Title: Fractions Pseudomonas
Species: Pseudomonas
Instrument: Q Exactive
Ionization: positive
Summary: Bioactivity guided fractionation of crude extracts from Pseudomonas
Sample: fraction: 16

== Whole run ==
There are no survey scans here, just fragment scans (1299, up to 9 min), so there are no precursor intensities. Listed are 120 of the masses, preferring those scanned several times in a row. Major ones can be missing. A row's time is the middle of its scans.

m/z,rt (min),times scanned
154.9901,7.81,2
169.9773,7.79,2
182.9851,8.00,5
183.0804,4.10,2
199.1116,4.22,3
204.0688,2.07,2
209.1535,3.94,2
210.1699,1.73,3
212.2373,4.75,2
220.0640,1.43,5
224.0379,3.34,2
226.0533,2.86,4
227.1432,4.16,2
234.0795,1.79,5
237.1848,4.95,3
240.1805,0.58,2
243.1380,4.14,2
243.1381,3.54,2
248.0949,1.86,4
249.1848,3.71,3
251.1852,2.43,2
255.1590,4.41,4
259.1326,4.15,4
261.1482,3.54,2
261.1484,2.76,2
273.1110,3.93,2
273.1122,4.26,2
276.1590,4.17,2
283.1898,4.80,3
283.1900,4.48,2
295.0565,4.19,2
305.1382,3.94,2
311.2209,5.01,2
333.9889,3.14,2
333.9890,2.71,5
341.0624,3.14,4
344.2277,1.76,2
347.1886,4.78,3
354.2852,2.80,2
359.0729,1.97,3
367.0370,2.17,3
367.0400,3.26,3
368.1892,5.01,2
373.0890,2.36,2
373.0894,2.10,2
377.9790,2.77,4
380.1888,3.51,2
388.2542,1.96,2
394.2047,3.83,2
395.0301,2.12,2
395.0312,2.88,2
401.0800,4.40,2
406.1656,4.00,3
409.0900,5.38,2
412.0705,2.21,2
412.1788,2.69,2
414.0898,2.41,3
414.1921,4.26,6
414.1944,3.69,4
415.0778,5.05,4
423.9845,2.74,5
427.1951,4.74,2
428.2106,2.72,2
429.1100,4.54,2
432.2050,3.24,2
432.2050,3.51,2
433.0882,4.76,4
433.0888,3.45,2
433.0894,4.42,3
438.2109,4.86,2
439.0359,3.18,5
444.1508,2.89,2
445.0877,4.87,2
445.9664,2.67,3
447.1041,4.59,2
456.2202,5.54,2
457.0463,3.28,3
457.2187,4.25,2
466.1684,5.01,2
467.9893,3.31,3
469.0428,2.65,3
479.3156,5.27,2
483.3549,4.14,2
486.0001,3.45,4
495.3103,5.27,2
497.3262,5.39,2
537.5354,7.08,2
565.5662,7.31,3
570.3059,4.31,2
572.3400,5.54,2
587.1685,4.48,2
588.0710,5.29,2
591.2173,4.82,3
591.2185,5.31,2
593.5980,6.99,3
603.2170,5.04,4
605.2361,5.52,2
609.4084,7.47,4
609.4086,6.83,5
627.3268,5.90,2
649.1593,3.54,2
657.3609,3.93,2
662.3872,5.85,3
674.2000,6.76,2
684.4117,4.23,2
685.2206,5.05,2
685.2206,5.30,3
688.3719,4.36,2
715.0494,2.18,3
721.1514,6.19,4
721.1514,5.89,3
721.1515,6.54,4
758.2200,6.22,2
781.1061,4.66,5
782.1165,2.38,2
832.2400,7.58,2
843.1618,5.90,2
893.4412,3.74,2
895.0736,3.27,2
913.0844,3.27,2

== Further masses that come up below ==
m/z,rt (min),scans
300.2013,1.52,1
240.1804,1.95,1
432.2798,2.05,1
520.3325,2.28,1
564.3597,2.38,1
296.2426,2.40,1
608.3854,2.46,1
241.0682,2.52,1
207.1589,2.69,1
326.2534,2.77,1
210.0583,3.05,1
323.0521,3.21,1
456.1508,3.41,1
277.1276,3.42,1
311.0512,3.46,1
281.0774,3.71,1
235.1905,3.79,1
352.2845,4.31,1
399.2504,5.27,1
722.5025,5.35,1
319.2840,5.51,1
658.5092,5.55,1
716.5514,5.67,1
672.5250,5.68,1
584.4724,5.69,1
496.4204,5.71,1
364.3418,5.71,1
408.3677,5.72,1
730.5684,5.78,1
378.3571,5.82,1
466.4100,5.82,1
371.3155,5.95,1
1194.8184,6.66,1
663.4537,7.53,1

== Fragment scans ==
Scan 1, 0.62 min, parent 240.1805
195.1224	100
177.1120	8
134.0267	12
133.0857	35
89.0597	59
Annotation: Likely 3,6,9,12-Tetraoxatetradecan-1-ol, CCOCCOCCOCCOCCO (C10H22O5, [M+NH4]+).
Chance of each structure for C10H22O5 [M+NH4]+: 3,6,9,12-Tetraoxatetradecan-1-ol, CCOCCOCCOCCOCCO, p=72%; not listed, p=28%
Peak formulas, by exact mass: 195.1224 C8H19O5+ (C2H7N lost); 177.1120 C8H17O4+; 89.0597 C4H9O2+

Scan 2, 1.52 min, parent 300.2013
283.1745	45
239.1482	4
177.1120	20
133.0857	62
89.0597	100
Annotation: [M+NH4]+ of C12H26O7: Hexaethylene glycol, OCCOCCOCCOCCOCCOCCO.
Chance of each structure for C12H26O7 [M+NH4]+: Hexaethylene glycol, OCCOCCOCCOCCOCCOCCO, p=95%; not listed, p=5%
Peak formulas, by exact mass: 283.1745 C12H27O7+ (NH3 lost); 239.1482 C10H23O6+ from *OCCOCCOCCOCCOCCO; 133.0857 C6H13O3+ from *CCOCCOCCO; 89.0597 C4H9O2+ from *CCOCCO

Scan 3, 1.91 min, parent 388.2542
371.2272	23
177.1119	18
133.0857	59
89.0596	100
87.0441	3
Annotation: [M+NH4]+ of C16H34O9: Octaethylene glycol, OCCOCCOCCOCCOCCOCCOCCOCCO.
Chance of each structure for C16H34O9 [M+NH4]+: Octaethylene glycol, OCCOCCOCCOCCOCCOCCOCCOCCO, p=91%; not listed, p=9%
Peak formulas, by exact mass: 371.2272 C16H35O9+ (NH3 lost); 177.1119 C8H17O4+ from *CCOCCOCCOCCO; 133.0857 C6H13O3+ from *CCOCCOCCO; 89.0596 C4H9O2+ from *CCOCCO

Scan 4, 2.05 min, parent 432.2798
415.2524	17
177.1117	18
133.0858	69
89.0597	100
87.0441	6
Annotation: Likely Nonaethylene glycol, OCCOCCOCCOCCOCCOCCOCCOCCOCCO (C18H38O10, [M+NH4]+).
Chance of each structure for C18H38O10 [M+NH4]+: Nonaethylene glycol, OCCOCCOCCOCCOCCOCCOCCOCCOCCO, p=88%; not listed, p=12%
Peak formulas, by exact mass: 415.2524 C18H39O10+ (NH3 lost); 177.1117 C8H17O4+ from *CCOCCOCCOCCO; 133.0858 C6H13O3+ from *CCOCCOCCO; 89.0597 C4H9O2+ from *CCOCCO; 87.0441 C4H7O2+

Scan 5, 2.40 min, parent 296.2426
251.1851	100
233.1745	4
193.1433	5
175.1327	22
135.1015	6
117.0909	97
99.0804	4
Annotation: [M+NH4]+ of C14H30O5; best candidate, uncertain: CCOCC(C)OCC(C)OCC(C)OCC(C)O.
Chance of each structure for C14H30O5 [M+NH4]+: CCOCC(C)OCC(C)OCC(C)OCC(C)O, p=62%; 2-[2-[2-(2-ethoxypropoxy)propoxy]propoxy]propan-1-ol, CCOC(C)COC(C)COC(C)COC(C)CO, p=6%; not listed, p=32%
Peak formulas, by exact mass: 251.1851 C12H27O5+ (C2H7N lost); 193.1433 C9H21O4+; 135.1015 C6H15O3+; 117.0909 C6H13O2+

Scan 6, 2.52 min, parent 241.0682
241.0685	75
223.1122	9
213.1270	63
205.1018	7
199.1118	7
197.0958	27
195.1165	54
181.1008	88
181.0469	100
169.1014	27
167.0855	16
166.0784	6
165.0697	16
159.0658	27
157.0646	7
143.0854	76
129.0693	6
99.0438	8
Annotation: Tentatively triacetin, CC(=O)OCC(COC(C)=O)OC(C)=O or a related isomer (C9H14O6, [M+Na]+). Some main peaks are unassigned, so the spectrum may be mixed.

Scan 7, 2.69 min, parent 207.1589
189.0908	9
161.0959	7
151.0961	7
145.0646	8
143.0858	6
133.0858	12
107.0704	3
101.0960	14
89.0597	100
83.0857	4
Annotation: [M+H]+ of C10H22O4: Triethylene glycol monobutyl ether, CCCCOCCOCCOCCO.
Chance of each structure for C10H22O4 [M+H]+: Triethylene glycol monobutyl ether, CCCCOCCOCCOCCO, p=96%; not listed, p=4%
Peak formulas, by exact mass: 151.0961 C6H15O4+ from *OCCOCCOCCO; 133.0858 C6H13O3+ from *CCOCCOCCO; 101.0960 C6H13O+ from *CCOCCCC; 89.0597 C4H9O2+ from *CCOCCO

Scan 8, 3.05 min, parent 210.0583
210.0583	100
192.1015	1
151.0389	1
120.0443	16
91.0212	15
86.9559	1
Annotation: [M+H]+ of C10H11NO2S; best candidate, uncertain: Aerugine, OCC1CSC(c2ccccc2O)=N1.
Chance of each structure for C10H11NO2S [M+H]+: Aerugine, OCC1CSC(c2ccccc2O)=N1, p=61%; not listed, p=39%
Peak formulas, by exact mass: 210.0583 C10H12NO2S+ precursor; 120.0443 C7H6NO+ (C3H6OS lost); 91.0212 C3H7OS+

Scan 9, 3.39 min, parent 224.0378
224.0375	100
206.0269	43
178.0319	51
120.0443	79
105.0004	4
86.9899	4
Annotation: Formula C10H9NO3S, ion [M+H]+. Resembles Dihydroaeruginoic acid (c1cccc(C2=NC(C(=O)O)CS2)c1O) but not peak for peak; possibly an isomer.
Peak formulas, by exact mass: 224.0375 C10H10NO3S+ precursor; 178.0319 C9H8NOS+ (CH2O2 lost); 120.0443 C7H6NO+; 105.0004 C3H5O2S+; 86.9899 C3H3OS+

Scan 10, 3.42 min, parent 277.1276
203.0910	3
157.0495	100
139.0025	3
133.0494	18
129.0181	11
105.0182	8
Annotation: [M+H]+ of Triethyl citrate (C12H20O7); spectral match. CCOC(=O)CC(O)(CC(=O)OCC)C(=O)OCC.
Peak formulas, by exact mass: 203.0910 C9H15O5+ (C3H6O2 lost); 157.0495 C7H9O4+; 133.0494 C5H9O4+; 129.0181 C5H5O4+; 105.0182 C3H5O4+

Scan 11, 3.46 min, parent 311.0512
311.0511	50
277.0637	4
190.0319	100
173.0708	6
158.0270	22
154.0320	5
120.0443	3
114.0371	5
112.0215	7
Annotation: Likely O=C(O)C1CSC(C2CSC(c3ccccc3O)=N2)N1 (C13H14N2O3S2, [M+H]+).
Chance of each structure for C13H14N2O3S2 [M+H]+: O=C(O)C1CSC(C2CSC(c3ccccc3O)=N2)N1, p=76%; not listed, p=24%
Peak formulas, by exact mass: 311.0511 C13H15N2O3S2+ precursor; 190.0319 C10H8NOS+; 173.0708 C10H9N2O+; 158.0270 C6H8NO2S+; 154.0320 C7H8NOS+; 114.0371 C5H8NS+; 112.0215 C5H6NS+

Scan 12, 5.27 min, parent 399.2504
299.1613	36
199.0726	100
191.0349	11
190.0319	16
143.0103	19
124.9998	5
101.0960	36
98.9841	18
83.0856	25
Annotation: Tentative: Tri(butoxyethyl)phosphate (C18H39O7P, [M+H]+), CCCCOCCOP(=O)(OCCOCCCC)OCCOCCCC, or a close isomer.
Peak formulas, by exact mass: 299.1613 C12H28O6P+; 199.0726 C6H16O5P+; 143.0103 C2H8O5P+; 124.9998 C2H6O4P+; 101.0960 C6H13O+; 98.9841 H4O4P+; 83.0856 C6H11+

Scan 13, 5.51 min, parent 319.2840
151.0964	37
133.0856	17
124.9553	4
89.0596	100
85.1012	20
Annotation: [M+H]+ of C18H38O4; probably Triethylene Glycol Monododecyl Ether, CCCCCCCCCCCCOCCOCCOCCO or a near isomer.
Peak formulas, by exact mass: 151.0964 C6H15O4+; 85.1012 C6H13+

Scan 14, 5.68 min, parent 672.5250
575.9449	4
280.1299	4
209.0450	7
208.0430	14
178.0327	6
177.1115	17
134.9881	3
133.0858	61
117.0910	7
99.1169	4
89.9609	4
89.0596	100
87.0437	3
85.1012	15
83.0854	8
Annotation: Tentatively CCCCCCCCCCCCCCOCCOCCOCCOCCOCCOCCOCCOCCOCCOCCO or a related isomer (C34H70O11, [M+NH4]+).
Peak formulas, by exact mass: 209.0450 C10H9O5+; 177.1115 C8H17O4+; 133.0858 C6H13O3+; 117.0910 C6H13O2+; 89.0596 C4H9O2+; 85.1012 C6H13+; 83.0854 C6H11+

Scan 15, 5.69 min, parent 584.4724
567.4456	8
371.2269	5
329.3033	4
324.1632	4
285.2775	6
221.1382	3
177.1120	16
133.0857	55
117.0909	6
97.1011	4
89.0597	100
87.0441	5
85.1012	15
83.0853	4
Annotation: Tentatively CCCCCCCCCCCCCCOCCOCCOCCOCCOCCOCCOCCOCCO or a related isomer (C30H62O9, [M+NH4]+).
Peak formulas, by exact mass: 567.4456 C30H63O9+ (NH3 lost); 371.2269 C16H35O9+; 177.1120 C8H17O4+; 133.0857 C6H13O3+; 117.0909 C6H13O2+; 97.1011 C7H13+; 89.0597 C4H9O2+; 87.0441 C4H7O2+; 85.1012 C6H13+

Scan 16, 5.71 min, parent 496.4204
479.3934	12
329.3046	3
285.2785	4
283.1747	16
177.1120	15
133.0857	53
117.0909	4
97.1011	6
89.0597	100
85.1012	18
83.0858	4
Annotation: Tentatively 3,6,9,12,15,18-Hexaoxadotriacontan-1-ol, CCCCCCCCCCCCCCOCCOCCOCCOCCOCCOCCO or a related isomer (C26H54O7, [M+NH4]+).
Peak formulas, by exact mass: 479.3934 C26H55O7+ (NH3 lost); 283.1747 C12H27O7+; 97.1011 C7H13+; 85.1012 C6H13+

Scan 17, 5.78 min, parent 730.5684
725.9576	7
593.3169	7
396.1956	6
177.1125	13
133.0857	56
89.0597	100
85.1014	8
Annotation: Tentatively CCCCCCCCCCCCCCCOCCOCCOCCOCCOCCOCCOCCOCCOCCOCCOCCO or a related isomer (C37H76O12, [M+NH4]+).
Peak formulas, by exact mass: 177.1125 C8H17O4+; 133.0857 C6H13O3+; 89.0597 C4H9O2+; 85.1014 C6H13+

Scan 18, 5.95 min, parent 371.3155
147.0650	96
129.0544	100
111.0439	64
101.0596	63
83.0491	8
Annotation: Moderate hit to Di(2-ethylhexyl) adipate, CCCCC(CC)COC(=O)CCCCC(=O)OCC(CC)CCCC; C22H42O4 as [M+H]+. The formula is firmer than the structure.
Peak formulas, by exact mass: 147.0650 C6H11O4+; 129.0544 C6H9O3+; 111.0439 C6H7O2+; 101.0596 C5H9O2+; 83.0491 C5H7O+

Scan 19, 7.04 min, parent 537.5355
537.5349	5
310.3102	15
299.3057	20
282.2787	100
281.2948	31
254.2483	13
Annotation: Tentatively N-[2-(hexadecanoylamino)ethyl]hexadecanamide, CCCCCCCCCCCCCCCC(=O)NCCNC(=O)CCCCCCCCCCCCCCC or a related isomer (C34H68N2O2, [M+H]+). Likely class: Fatty Acyls.
Peak formulas, by exact mass: 537.5349 C34H69N2O2+ precursor; 310.3102 C20H40NO+; 299.3057 C18H39N2O+; 282.2787 C18H36NO+; 281.2948 C18H37N2+; 254.2483 C16H32NO+

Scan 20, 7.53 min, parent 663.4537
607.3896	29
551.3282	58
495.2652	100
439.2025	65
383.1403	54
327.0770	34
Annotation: Likely Tris(2,4-di-tert-butylphenyl)phosphate, CC(C)(C)c1ccc(OP(=O)(Oc2ccc(C(C)(C)C)cc2C(C)(C)C)Oc2ccc(C(C)(C)C)cc2C(C)(C)C)c(C(C)(C)C)c1 (C42H63O4P, [M+H]+).
Chance of each structure for C42H63O4P [M+H]+: Tris(2,4-di-tert-butylphenyl)phosphate, CC(C)(C)c1ccc(OP(=O)(Oc2ccc(C(C)(C)C)cc2C(C)(C)C)Oc2ccc(C(C)(C)C)cc2C(C)(C)C)c(C(C)(C)C)c1, p=76%; tris(3,5-ditert-butylphenyl) phosphate, CC(C)(C)c1cc(OP(=O)(Oc2cc(C(C)(C)C)cc(C(C)(C)C)c2)Oc2cc(C(C)(C)C)cc(C(C)(C)C)c2)cc(C(C)(C)C)c1, p=4%; not listed, p=20%
Peak formulas, by exact mass: 607.3896 C38H56O4P+ (C4H8 lost); 551.3282 C34H48O4P+; 495.2652 C30H40O4P+; 439.2025 C26H32O4P+; 383.1403 C22H24O4P+; 327.0770 C18H16O4P+

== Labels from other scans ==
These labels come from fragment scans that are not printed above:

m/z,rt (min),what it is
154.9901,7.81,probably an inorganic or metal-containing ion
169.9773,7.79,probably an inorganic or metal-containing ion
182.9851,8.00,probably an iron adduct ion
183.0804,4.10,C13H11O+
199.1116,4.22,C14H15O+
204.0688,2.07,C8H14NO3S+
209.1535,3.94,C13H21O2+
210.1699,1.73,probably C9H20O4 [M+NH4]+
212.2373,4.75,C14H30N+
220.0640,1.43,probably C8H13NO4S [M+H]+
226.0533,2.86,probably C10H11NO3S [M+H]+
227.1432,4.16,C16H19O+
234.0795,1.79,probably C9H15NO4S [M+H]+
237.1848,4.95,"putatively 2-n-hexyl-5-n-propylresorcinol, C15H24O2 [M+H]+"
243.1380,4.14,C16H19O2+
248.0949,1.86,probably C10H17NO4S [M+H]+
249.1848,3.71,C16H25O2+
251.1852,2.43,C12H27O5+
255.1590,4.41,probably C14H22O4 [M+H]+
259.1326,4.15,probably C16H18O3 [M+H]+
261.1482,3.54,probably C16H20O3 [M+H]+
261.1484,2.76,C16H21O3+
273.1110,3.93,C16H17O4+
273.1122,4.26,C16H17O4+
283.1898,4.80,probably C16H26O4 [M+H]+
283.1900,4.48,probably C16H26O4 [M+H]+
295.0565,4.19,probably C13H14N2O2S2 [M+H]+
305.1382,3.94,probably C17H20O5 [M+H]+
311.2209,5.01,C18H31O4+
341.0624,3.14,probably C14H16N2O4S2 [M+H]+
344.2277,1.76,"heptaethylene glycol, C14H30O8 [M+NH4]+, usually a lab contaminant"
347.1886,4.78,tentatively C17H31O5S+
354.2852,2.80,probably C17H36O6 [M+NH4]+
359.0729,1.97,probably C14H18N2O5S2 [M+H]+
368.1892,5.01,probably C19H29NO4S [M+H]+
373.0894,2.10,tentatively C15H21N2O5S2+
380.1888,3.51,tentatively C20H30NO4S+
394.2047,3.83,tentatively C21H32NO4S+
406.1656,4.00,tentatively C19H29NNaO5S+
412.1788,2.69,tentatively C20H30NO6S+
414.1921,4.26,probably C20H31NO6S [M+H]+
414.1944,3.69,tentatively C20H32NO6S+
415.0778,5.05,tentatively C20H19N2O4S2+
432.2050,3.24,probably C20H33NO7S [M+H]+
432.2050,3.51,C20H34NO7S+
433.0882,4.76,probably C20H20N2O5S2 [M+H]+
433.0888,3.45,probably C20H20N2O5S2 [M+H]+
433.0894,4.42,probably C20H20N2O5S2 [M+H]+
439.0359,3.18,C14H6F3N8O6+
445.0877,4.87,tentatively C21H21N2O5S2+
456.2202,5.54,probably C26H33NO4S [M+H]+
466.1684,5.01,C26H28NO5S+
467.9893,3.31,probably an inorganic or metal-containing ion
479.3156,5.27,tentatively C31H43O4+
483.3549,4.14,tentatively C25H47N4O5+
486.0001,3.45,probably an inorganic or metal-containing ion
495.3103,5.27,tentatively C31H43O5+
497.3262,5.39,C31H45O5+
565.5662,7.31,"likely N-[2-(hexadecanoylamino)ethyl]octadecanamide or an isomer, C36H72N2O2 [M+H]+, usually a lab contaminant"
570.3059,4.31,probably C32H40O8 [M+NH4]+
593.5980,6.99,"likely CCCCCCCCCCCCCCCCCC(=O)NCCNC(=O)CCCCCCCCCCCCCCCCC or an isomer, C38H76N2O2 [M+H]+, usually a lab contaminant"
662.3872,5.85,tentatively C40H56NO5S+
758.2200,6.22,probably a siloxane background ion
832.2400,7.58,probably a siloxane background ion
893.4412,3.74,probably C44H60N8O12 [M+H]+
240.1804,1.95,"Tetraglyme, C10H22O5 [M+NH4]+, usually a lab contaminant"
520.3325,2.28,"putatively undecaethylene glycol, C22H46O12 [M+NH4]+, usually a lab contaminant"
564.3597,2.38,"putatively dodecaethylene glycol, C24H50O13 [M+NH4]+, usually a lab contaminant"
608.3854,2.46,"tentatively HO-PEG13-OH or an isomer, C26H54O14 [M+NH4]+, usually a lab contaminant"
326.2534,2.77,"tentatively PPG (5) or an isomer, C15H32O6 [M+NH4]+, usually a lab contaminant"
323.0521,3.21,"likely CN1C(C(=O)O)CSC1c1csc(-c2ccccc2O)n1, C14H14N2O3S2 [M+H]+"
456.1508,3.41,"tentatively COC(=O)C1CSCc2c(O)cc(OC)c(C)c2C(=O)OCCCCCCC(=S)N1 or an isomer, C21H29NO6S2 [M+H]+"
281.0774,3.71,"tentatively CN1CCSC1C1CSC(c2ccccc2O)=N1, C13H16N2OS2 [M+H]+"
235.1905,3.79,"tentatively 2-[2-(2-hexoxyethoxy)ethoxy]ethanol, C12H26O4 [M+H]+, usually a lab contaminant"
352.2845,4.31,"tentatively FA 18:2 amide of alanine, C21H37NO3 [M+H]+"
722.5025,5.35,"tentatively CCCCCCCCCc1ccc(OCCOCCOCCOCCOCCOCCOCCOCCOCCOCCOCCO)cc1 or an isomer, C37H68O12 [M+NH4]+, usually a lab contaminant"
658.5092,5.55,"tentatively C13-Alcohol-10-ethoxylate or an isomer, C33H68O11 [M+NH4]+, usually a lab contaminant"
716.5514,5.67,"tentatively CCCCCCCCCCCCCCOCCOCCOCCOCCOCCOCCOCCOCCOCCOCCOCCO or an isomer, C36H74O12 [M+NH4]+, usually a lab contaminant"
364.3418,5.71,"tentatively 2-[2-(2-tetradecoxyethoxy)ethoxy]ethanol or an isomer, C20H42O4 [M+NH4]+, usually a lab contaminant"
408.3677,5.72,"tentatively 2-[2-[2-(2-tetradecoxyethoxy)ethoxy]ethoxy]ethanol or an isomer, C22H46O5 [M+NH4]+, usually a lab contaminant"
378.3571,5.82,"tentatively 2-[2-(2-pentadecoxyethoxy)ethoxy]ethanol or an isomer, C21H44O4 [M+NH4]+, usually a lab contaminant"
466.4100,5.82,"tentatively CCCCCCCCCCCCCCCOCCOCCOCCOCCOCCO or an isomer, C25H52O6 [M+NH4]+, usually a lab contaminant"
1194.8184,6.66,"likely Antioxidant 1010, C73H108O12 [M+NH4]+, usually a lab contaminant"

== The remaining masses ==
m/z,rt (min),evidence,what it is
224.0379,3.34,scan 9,"tentatively Dihydroaeruginoic acid or an isomer, C10H9NO3S [M+H]+"
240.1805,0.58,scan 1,"likely 3,6,9,12-Tetraoxatetradecan-1-ol, C10H22O5 [M+NH4]+, usually a lab contaminant"
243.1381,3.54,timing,probably [M+H-H2O]+ of the molecule that gives 261.1482 (C16H20O3)
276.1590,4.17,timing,probably [M+NH4]+ of the molecule that gives 259.1326 (C16H18O3)
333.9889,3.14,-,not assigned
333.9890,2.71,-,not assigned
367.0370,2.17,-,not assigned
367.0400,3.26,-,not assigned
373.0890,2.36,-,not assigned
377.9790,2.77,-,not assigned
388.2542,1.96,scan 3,"Octaethylene glycol, C16H34O9 [M+NH4]+, usually a lab contaminant"
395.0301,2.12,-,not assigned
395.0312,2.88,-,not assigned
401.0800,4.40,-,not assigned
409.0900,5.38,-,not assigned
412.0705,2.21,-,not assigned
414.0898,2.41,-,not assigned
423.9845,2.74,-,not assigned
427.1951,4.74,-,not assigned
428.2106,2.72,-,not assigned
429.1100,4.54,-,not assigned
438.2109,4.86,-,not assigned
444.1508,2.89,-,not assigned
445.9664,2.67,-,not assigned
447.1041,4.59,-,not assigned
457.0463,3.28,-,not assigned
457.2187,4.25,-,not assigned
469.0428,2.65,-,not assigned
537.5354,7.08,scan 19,"tentatively N-[2-(hexadecanoylamino)ethyl]hexadecanamide or an isomer, C34H68N2O2 [M+H]+, usually a lab contaminant"
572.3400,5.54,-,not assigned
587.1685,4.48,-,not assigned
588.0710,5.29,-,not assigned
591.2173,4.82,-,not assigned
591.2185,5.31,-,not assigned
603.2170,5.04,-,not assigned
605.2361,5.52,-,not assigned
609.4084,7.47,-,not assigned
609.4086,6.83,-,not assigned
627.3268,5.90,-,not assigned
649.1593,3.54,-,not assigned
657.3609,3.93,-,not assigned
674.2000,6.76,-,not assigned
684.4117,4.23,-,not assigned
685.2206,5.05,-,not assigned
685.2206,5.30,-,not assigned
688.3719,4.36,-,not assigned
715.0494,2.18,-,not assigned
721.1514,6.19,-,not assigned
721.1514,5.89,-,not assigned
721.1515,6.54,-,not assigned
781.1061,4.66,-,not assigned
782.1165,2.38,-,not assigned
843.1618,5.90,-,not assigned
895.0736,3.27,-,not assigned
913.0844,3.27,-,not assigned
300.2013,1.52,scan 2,"Hexaethylene glycol, C12H26O7 [M+NH4]+, usually a lab contaminant"
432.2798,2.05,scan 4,"likely Nonaethylene glycol, C18H38O10 [M+NH4]+, usually a lab contaminant"
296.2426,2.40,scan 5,"tentatively CCOCC(C)OCC(C)OCC(C)OCC(C)O, C14H30O5 [M+NH4]+, usually a lab contaminant"
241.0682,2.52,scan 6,"tentatively triacetin or an isomer, C9H14O6 [M+Na]+ (the spectrum may be mixed)"
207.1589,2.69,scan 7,"Triethylene glycol monobutyl ether, C10H22O4 [M+H]+, usually a lab contaminant"
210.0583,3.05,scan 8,"tentatively Aerugine, C10H11NO2S [M+H]+"
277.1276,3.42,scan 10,"putatively Triethyl citrate, C12H20O7 [M+H]+, usually a lab contaminant"
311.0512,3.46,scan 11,"likely O=C(O)C1CSC(C2CSC(c3ccccc3O)=N2)N1, C13H14N2O3S2 [M+H]+"
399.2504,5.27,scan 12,"tentatively Tri(butoxyethyl)phosphate or an isomer, C18H39O7P [M+H]+, usually a lab contaminant"
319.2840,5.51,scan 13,"likely Triethylene Glycol Monododecyl Ether or an isomer, C18H38O4 [M+H]+, usually a lab contaminant"
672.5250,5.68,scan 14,"tentatively CCCCCCCCCCCCCCOCCOCCOCCOCCOCCOCCOCCOCCOCCOCCO or an isomer, C34H70O11 [M+NH4]+, usually a lab contaminant"
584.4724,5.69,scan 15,"tentatively CCCCCCCCCCCCCCOCCOCCOCCOCCOCCOCCOCCOCCO or an isomer, C30H62O9 [M+NH4]+, usually a lab contaminant"
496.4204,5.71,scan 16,"tentatively 3,6,9,12,15,18-Hexaoxadotriacontan-1-ol or an isomer, C26H54O7 [M+NH4]+, usually a lab contaminant"
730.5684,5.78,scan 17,"tentatively CCCCCCCCCCCCCCCOCCOCCOCCOCCOCCOCCOCCOCCOCCOCCOCCO or an isomer, C37H76O12 [M+NH4]+, usually a lab contaminant"
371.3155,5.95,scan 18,"tentatively Di(2-ethylhexyl) adipate or an isomer, C22H42O4 [M+H]+, usually a lab contaminant"
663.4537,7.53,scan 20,"likely Tris(2,4-di-tert-butylphenyl)phosphate, C42H63O4P [M+H]+, usually a lab contaminant"

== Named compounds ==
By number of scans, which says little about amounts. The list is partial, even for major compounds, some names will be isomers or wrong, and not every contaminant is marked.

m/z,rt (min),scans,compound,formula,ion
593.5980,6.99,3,"likely CCCCCCCCCCCCCCCCCC(=O)NCCNC(=O)CCCCCCCCCCCCCCCCC or an isomer, usually a lab contaminant",C38H76N2O2,[M+H]+
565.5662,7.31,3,"likely N-[2-(hexadecanoylamino)ethyl]octadecanamide or an isomer, usually a lab contaminant",C36H72N2O2,[M+H]+
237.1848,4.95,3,putatively 2-n-hexyl-5-n-propylresorcinol,C15H24O2,[M+H]+
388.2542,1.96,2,"Octaethylene glycol, usually a lab contaminant",C16H34O9,[M+NH4]+
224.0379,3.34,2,tentatively Dihydroaeruginoic acid or an isomer,C10H9NO3S,[M+H]+
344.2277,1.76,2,"heptaethylene glycol, usually a lab contaminant",C14H30O8,[M+NH4]+
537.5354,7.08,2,"tentatively N-[2-(hexadecanoylamino)ethyl]hexadecanamide or an isomer, usually a lab contaminant",C34H68N2O2,[M+H]+
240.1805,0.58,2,"likely 3,6,9,12-Tetraoxatetradecan-1-ol, usually a lab contaminant",C10H22O5,[M+NH4]+
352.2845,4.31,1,tentatively FA 18:2 amide of alanine,C21H37NO3,[M+H]+
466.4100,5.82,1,"tentatively CCCCCCCCCCCCCCCOCCOCCOCCOCCOCCO or an isomer, usually a lab contaminant",C25H52O6,[M+NH4]+
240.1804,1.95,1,"Tetraglyme, usually a lab contaminant",C10H22O5,[M+NH4]+
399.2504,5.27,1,"tentatively Tri(butoxyethyl)phosphate or an isomer, usually a lab contaminant",C18H39O7P,[M+H]+
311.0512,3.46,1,likely O=C(O)C1CSC(C2CSC(c3ccccc3O)=N2)N1,C13H14N2O3S2,[M+H]+
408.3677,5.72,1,"tentatively 2-[2-[2-(2-tetradecoxyethoxy)ethoxy]ethoxy]ethanol or an isomer, usually a lab contaminant",C22H46O5,[M+NH4]+
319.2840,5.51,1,"likely Triethylene Glycol Monododecyl Ether or an isomer, usually a lab contaminant",C18H38O4,[M+H]+
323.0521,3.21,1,likely CN1C(C(=O)O)CSC1c1csc(-c2ccccc2O)n1,C14H14N2O3S2,[M+H]+
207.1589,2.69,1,"Triethylene glycol monobutyl ether, usually a lab contaminant",C10H22O4,[M+H]+
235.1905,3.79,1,"tentatively 2-[2-(2-hexoxyethoxy)ethoxy]ethanol, usually a lab contaminant",C12H26O4,[M+H]+
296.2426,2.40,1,"tentatively CCOCC(C)OCC(C)OCC(C)OCC(C)O, usually a lab contaminant",C14H30O5,[M+NH4]+
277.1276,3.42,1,"putatively Triethyl citrate, usually a lab contaminant",C12H20O7,[M+H]+
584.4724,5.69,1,"tentatively CCCCCCCCCCCCCCOCCOCCOCCOCCOCCOCCOCCOCCO or an isomer, usually a lab contaminant",C30H62O9,[M+NH4]+
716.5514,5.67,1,"tentatively CCCCCCCCCCCCCCOCCOCCOCCOCCOCCOCCOCCOCCOCCOCCOCCO or an isomer, usually a lab contaminant",C36H74O12,[M+NH4]+
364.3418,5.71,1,"tentatively 2-[2-(2-tetradecoxyethoxy)ethoxy]ethanol or an isomer, usually a lab contaminant",C20H42O4,[M+NH4]+
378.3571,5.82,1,"tentatively 2-[2-(2-pentadecoxyethoxy)ethoxy]ethanol or an isomer, usually a lab contaminant",C21H44O4,[M+NH4]+
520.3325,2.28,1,"putatively undecaethylene glycol, usually a lab contaminant",C22H46O12,[M+NH4]+
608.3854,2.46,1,"tentatively HO-PEG13-OH or an isomer, usually a lab contaminant",C26H54O14,[M+NH4]+
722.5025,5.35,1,"tentatively CCCCCCCCCc1ccc(OCCOCCOCCOCCOCCOCCOCCOCCOCCOCCOCCO)cc1 or an isomer, usually a lab contaminant",C37H68O12,[M+NH4]+
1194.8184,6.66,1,"likely Antioxidant 1010, usually a lab contaminant",C73H108O12,[M+NH4]+
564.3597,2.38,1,"putatively dodecaethylene glycol, usually a lab contaminant",C24H50O13,[M+NH4]+
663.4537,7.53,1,"likely Tris(2,4-di-tert-butylphenyl)phosphate, usually a lab contaminant",C42H63O4P,[M+H]+
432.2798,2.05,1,"likely Nonaethylene glycol, usually a lab contaminant",C18H38O10,[M+NH4]+
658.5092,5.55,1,"tentatively C13-Alcohol-10-ethoxylate or an isomer, usually a lab contaminant",C33H68O11,[M+NH4]+
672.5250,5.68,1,"tentatively CCCCCCCCCCCCCCOCCOCCOCCOCCOCCOCCOCCOCCOCCOCCO or an isomer, usually a lab contaminant",C34H70O11,[M+NH4]+
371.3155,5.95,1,"tentatively Di(2-ethylhexyl) adipate or an isomer, usually a lab contaminant",C22H42O4,[M+H]+
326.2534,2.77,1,"tentatively PPG (5) or an isomer, usually a lab contaminant",C15H32O6,[M+NH4]+
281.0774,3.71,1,tentatively CN1CCSC1C1CSC(c2ccccc2O)=N1,C13H16N2OS2,[M+H]+
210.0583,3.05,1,tentatively Aerugine,C10H11NO2S,[M+H]+
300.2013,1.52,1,"Hexaethylene glycol, usually a lab contaminant",C12H26O7,[M+NH4]+
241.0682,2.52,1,tentatively triacetin or an isomer (the spectrum may be mixed),C9H14O6,[M+Na]+
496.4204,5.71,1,"tentatively 3,6,9,12,15,18-Hexaoxadotriacontan-1-ol or an isomer, usually a lab contaminant",C26H54O7,[M+NH4]+
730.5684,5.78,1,"tentatively CCCCCCCCCCCCCCCOCCOCCOCCOCCOCCOCCOCCOCCOCCOCCOCCO or an isomer, usually a lab contaminant",C37H76O12,[M+NH4]+
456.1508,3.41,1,tentatively COC(=O)C1CSCc2c(O)cc(OC)c(C)c2C(=O)OCCCCCCC(=S)N1 or an isomer,C21H29NO6S2,[M+H]+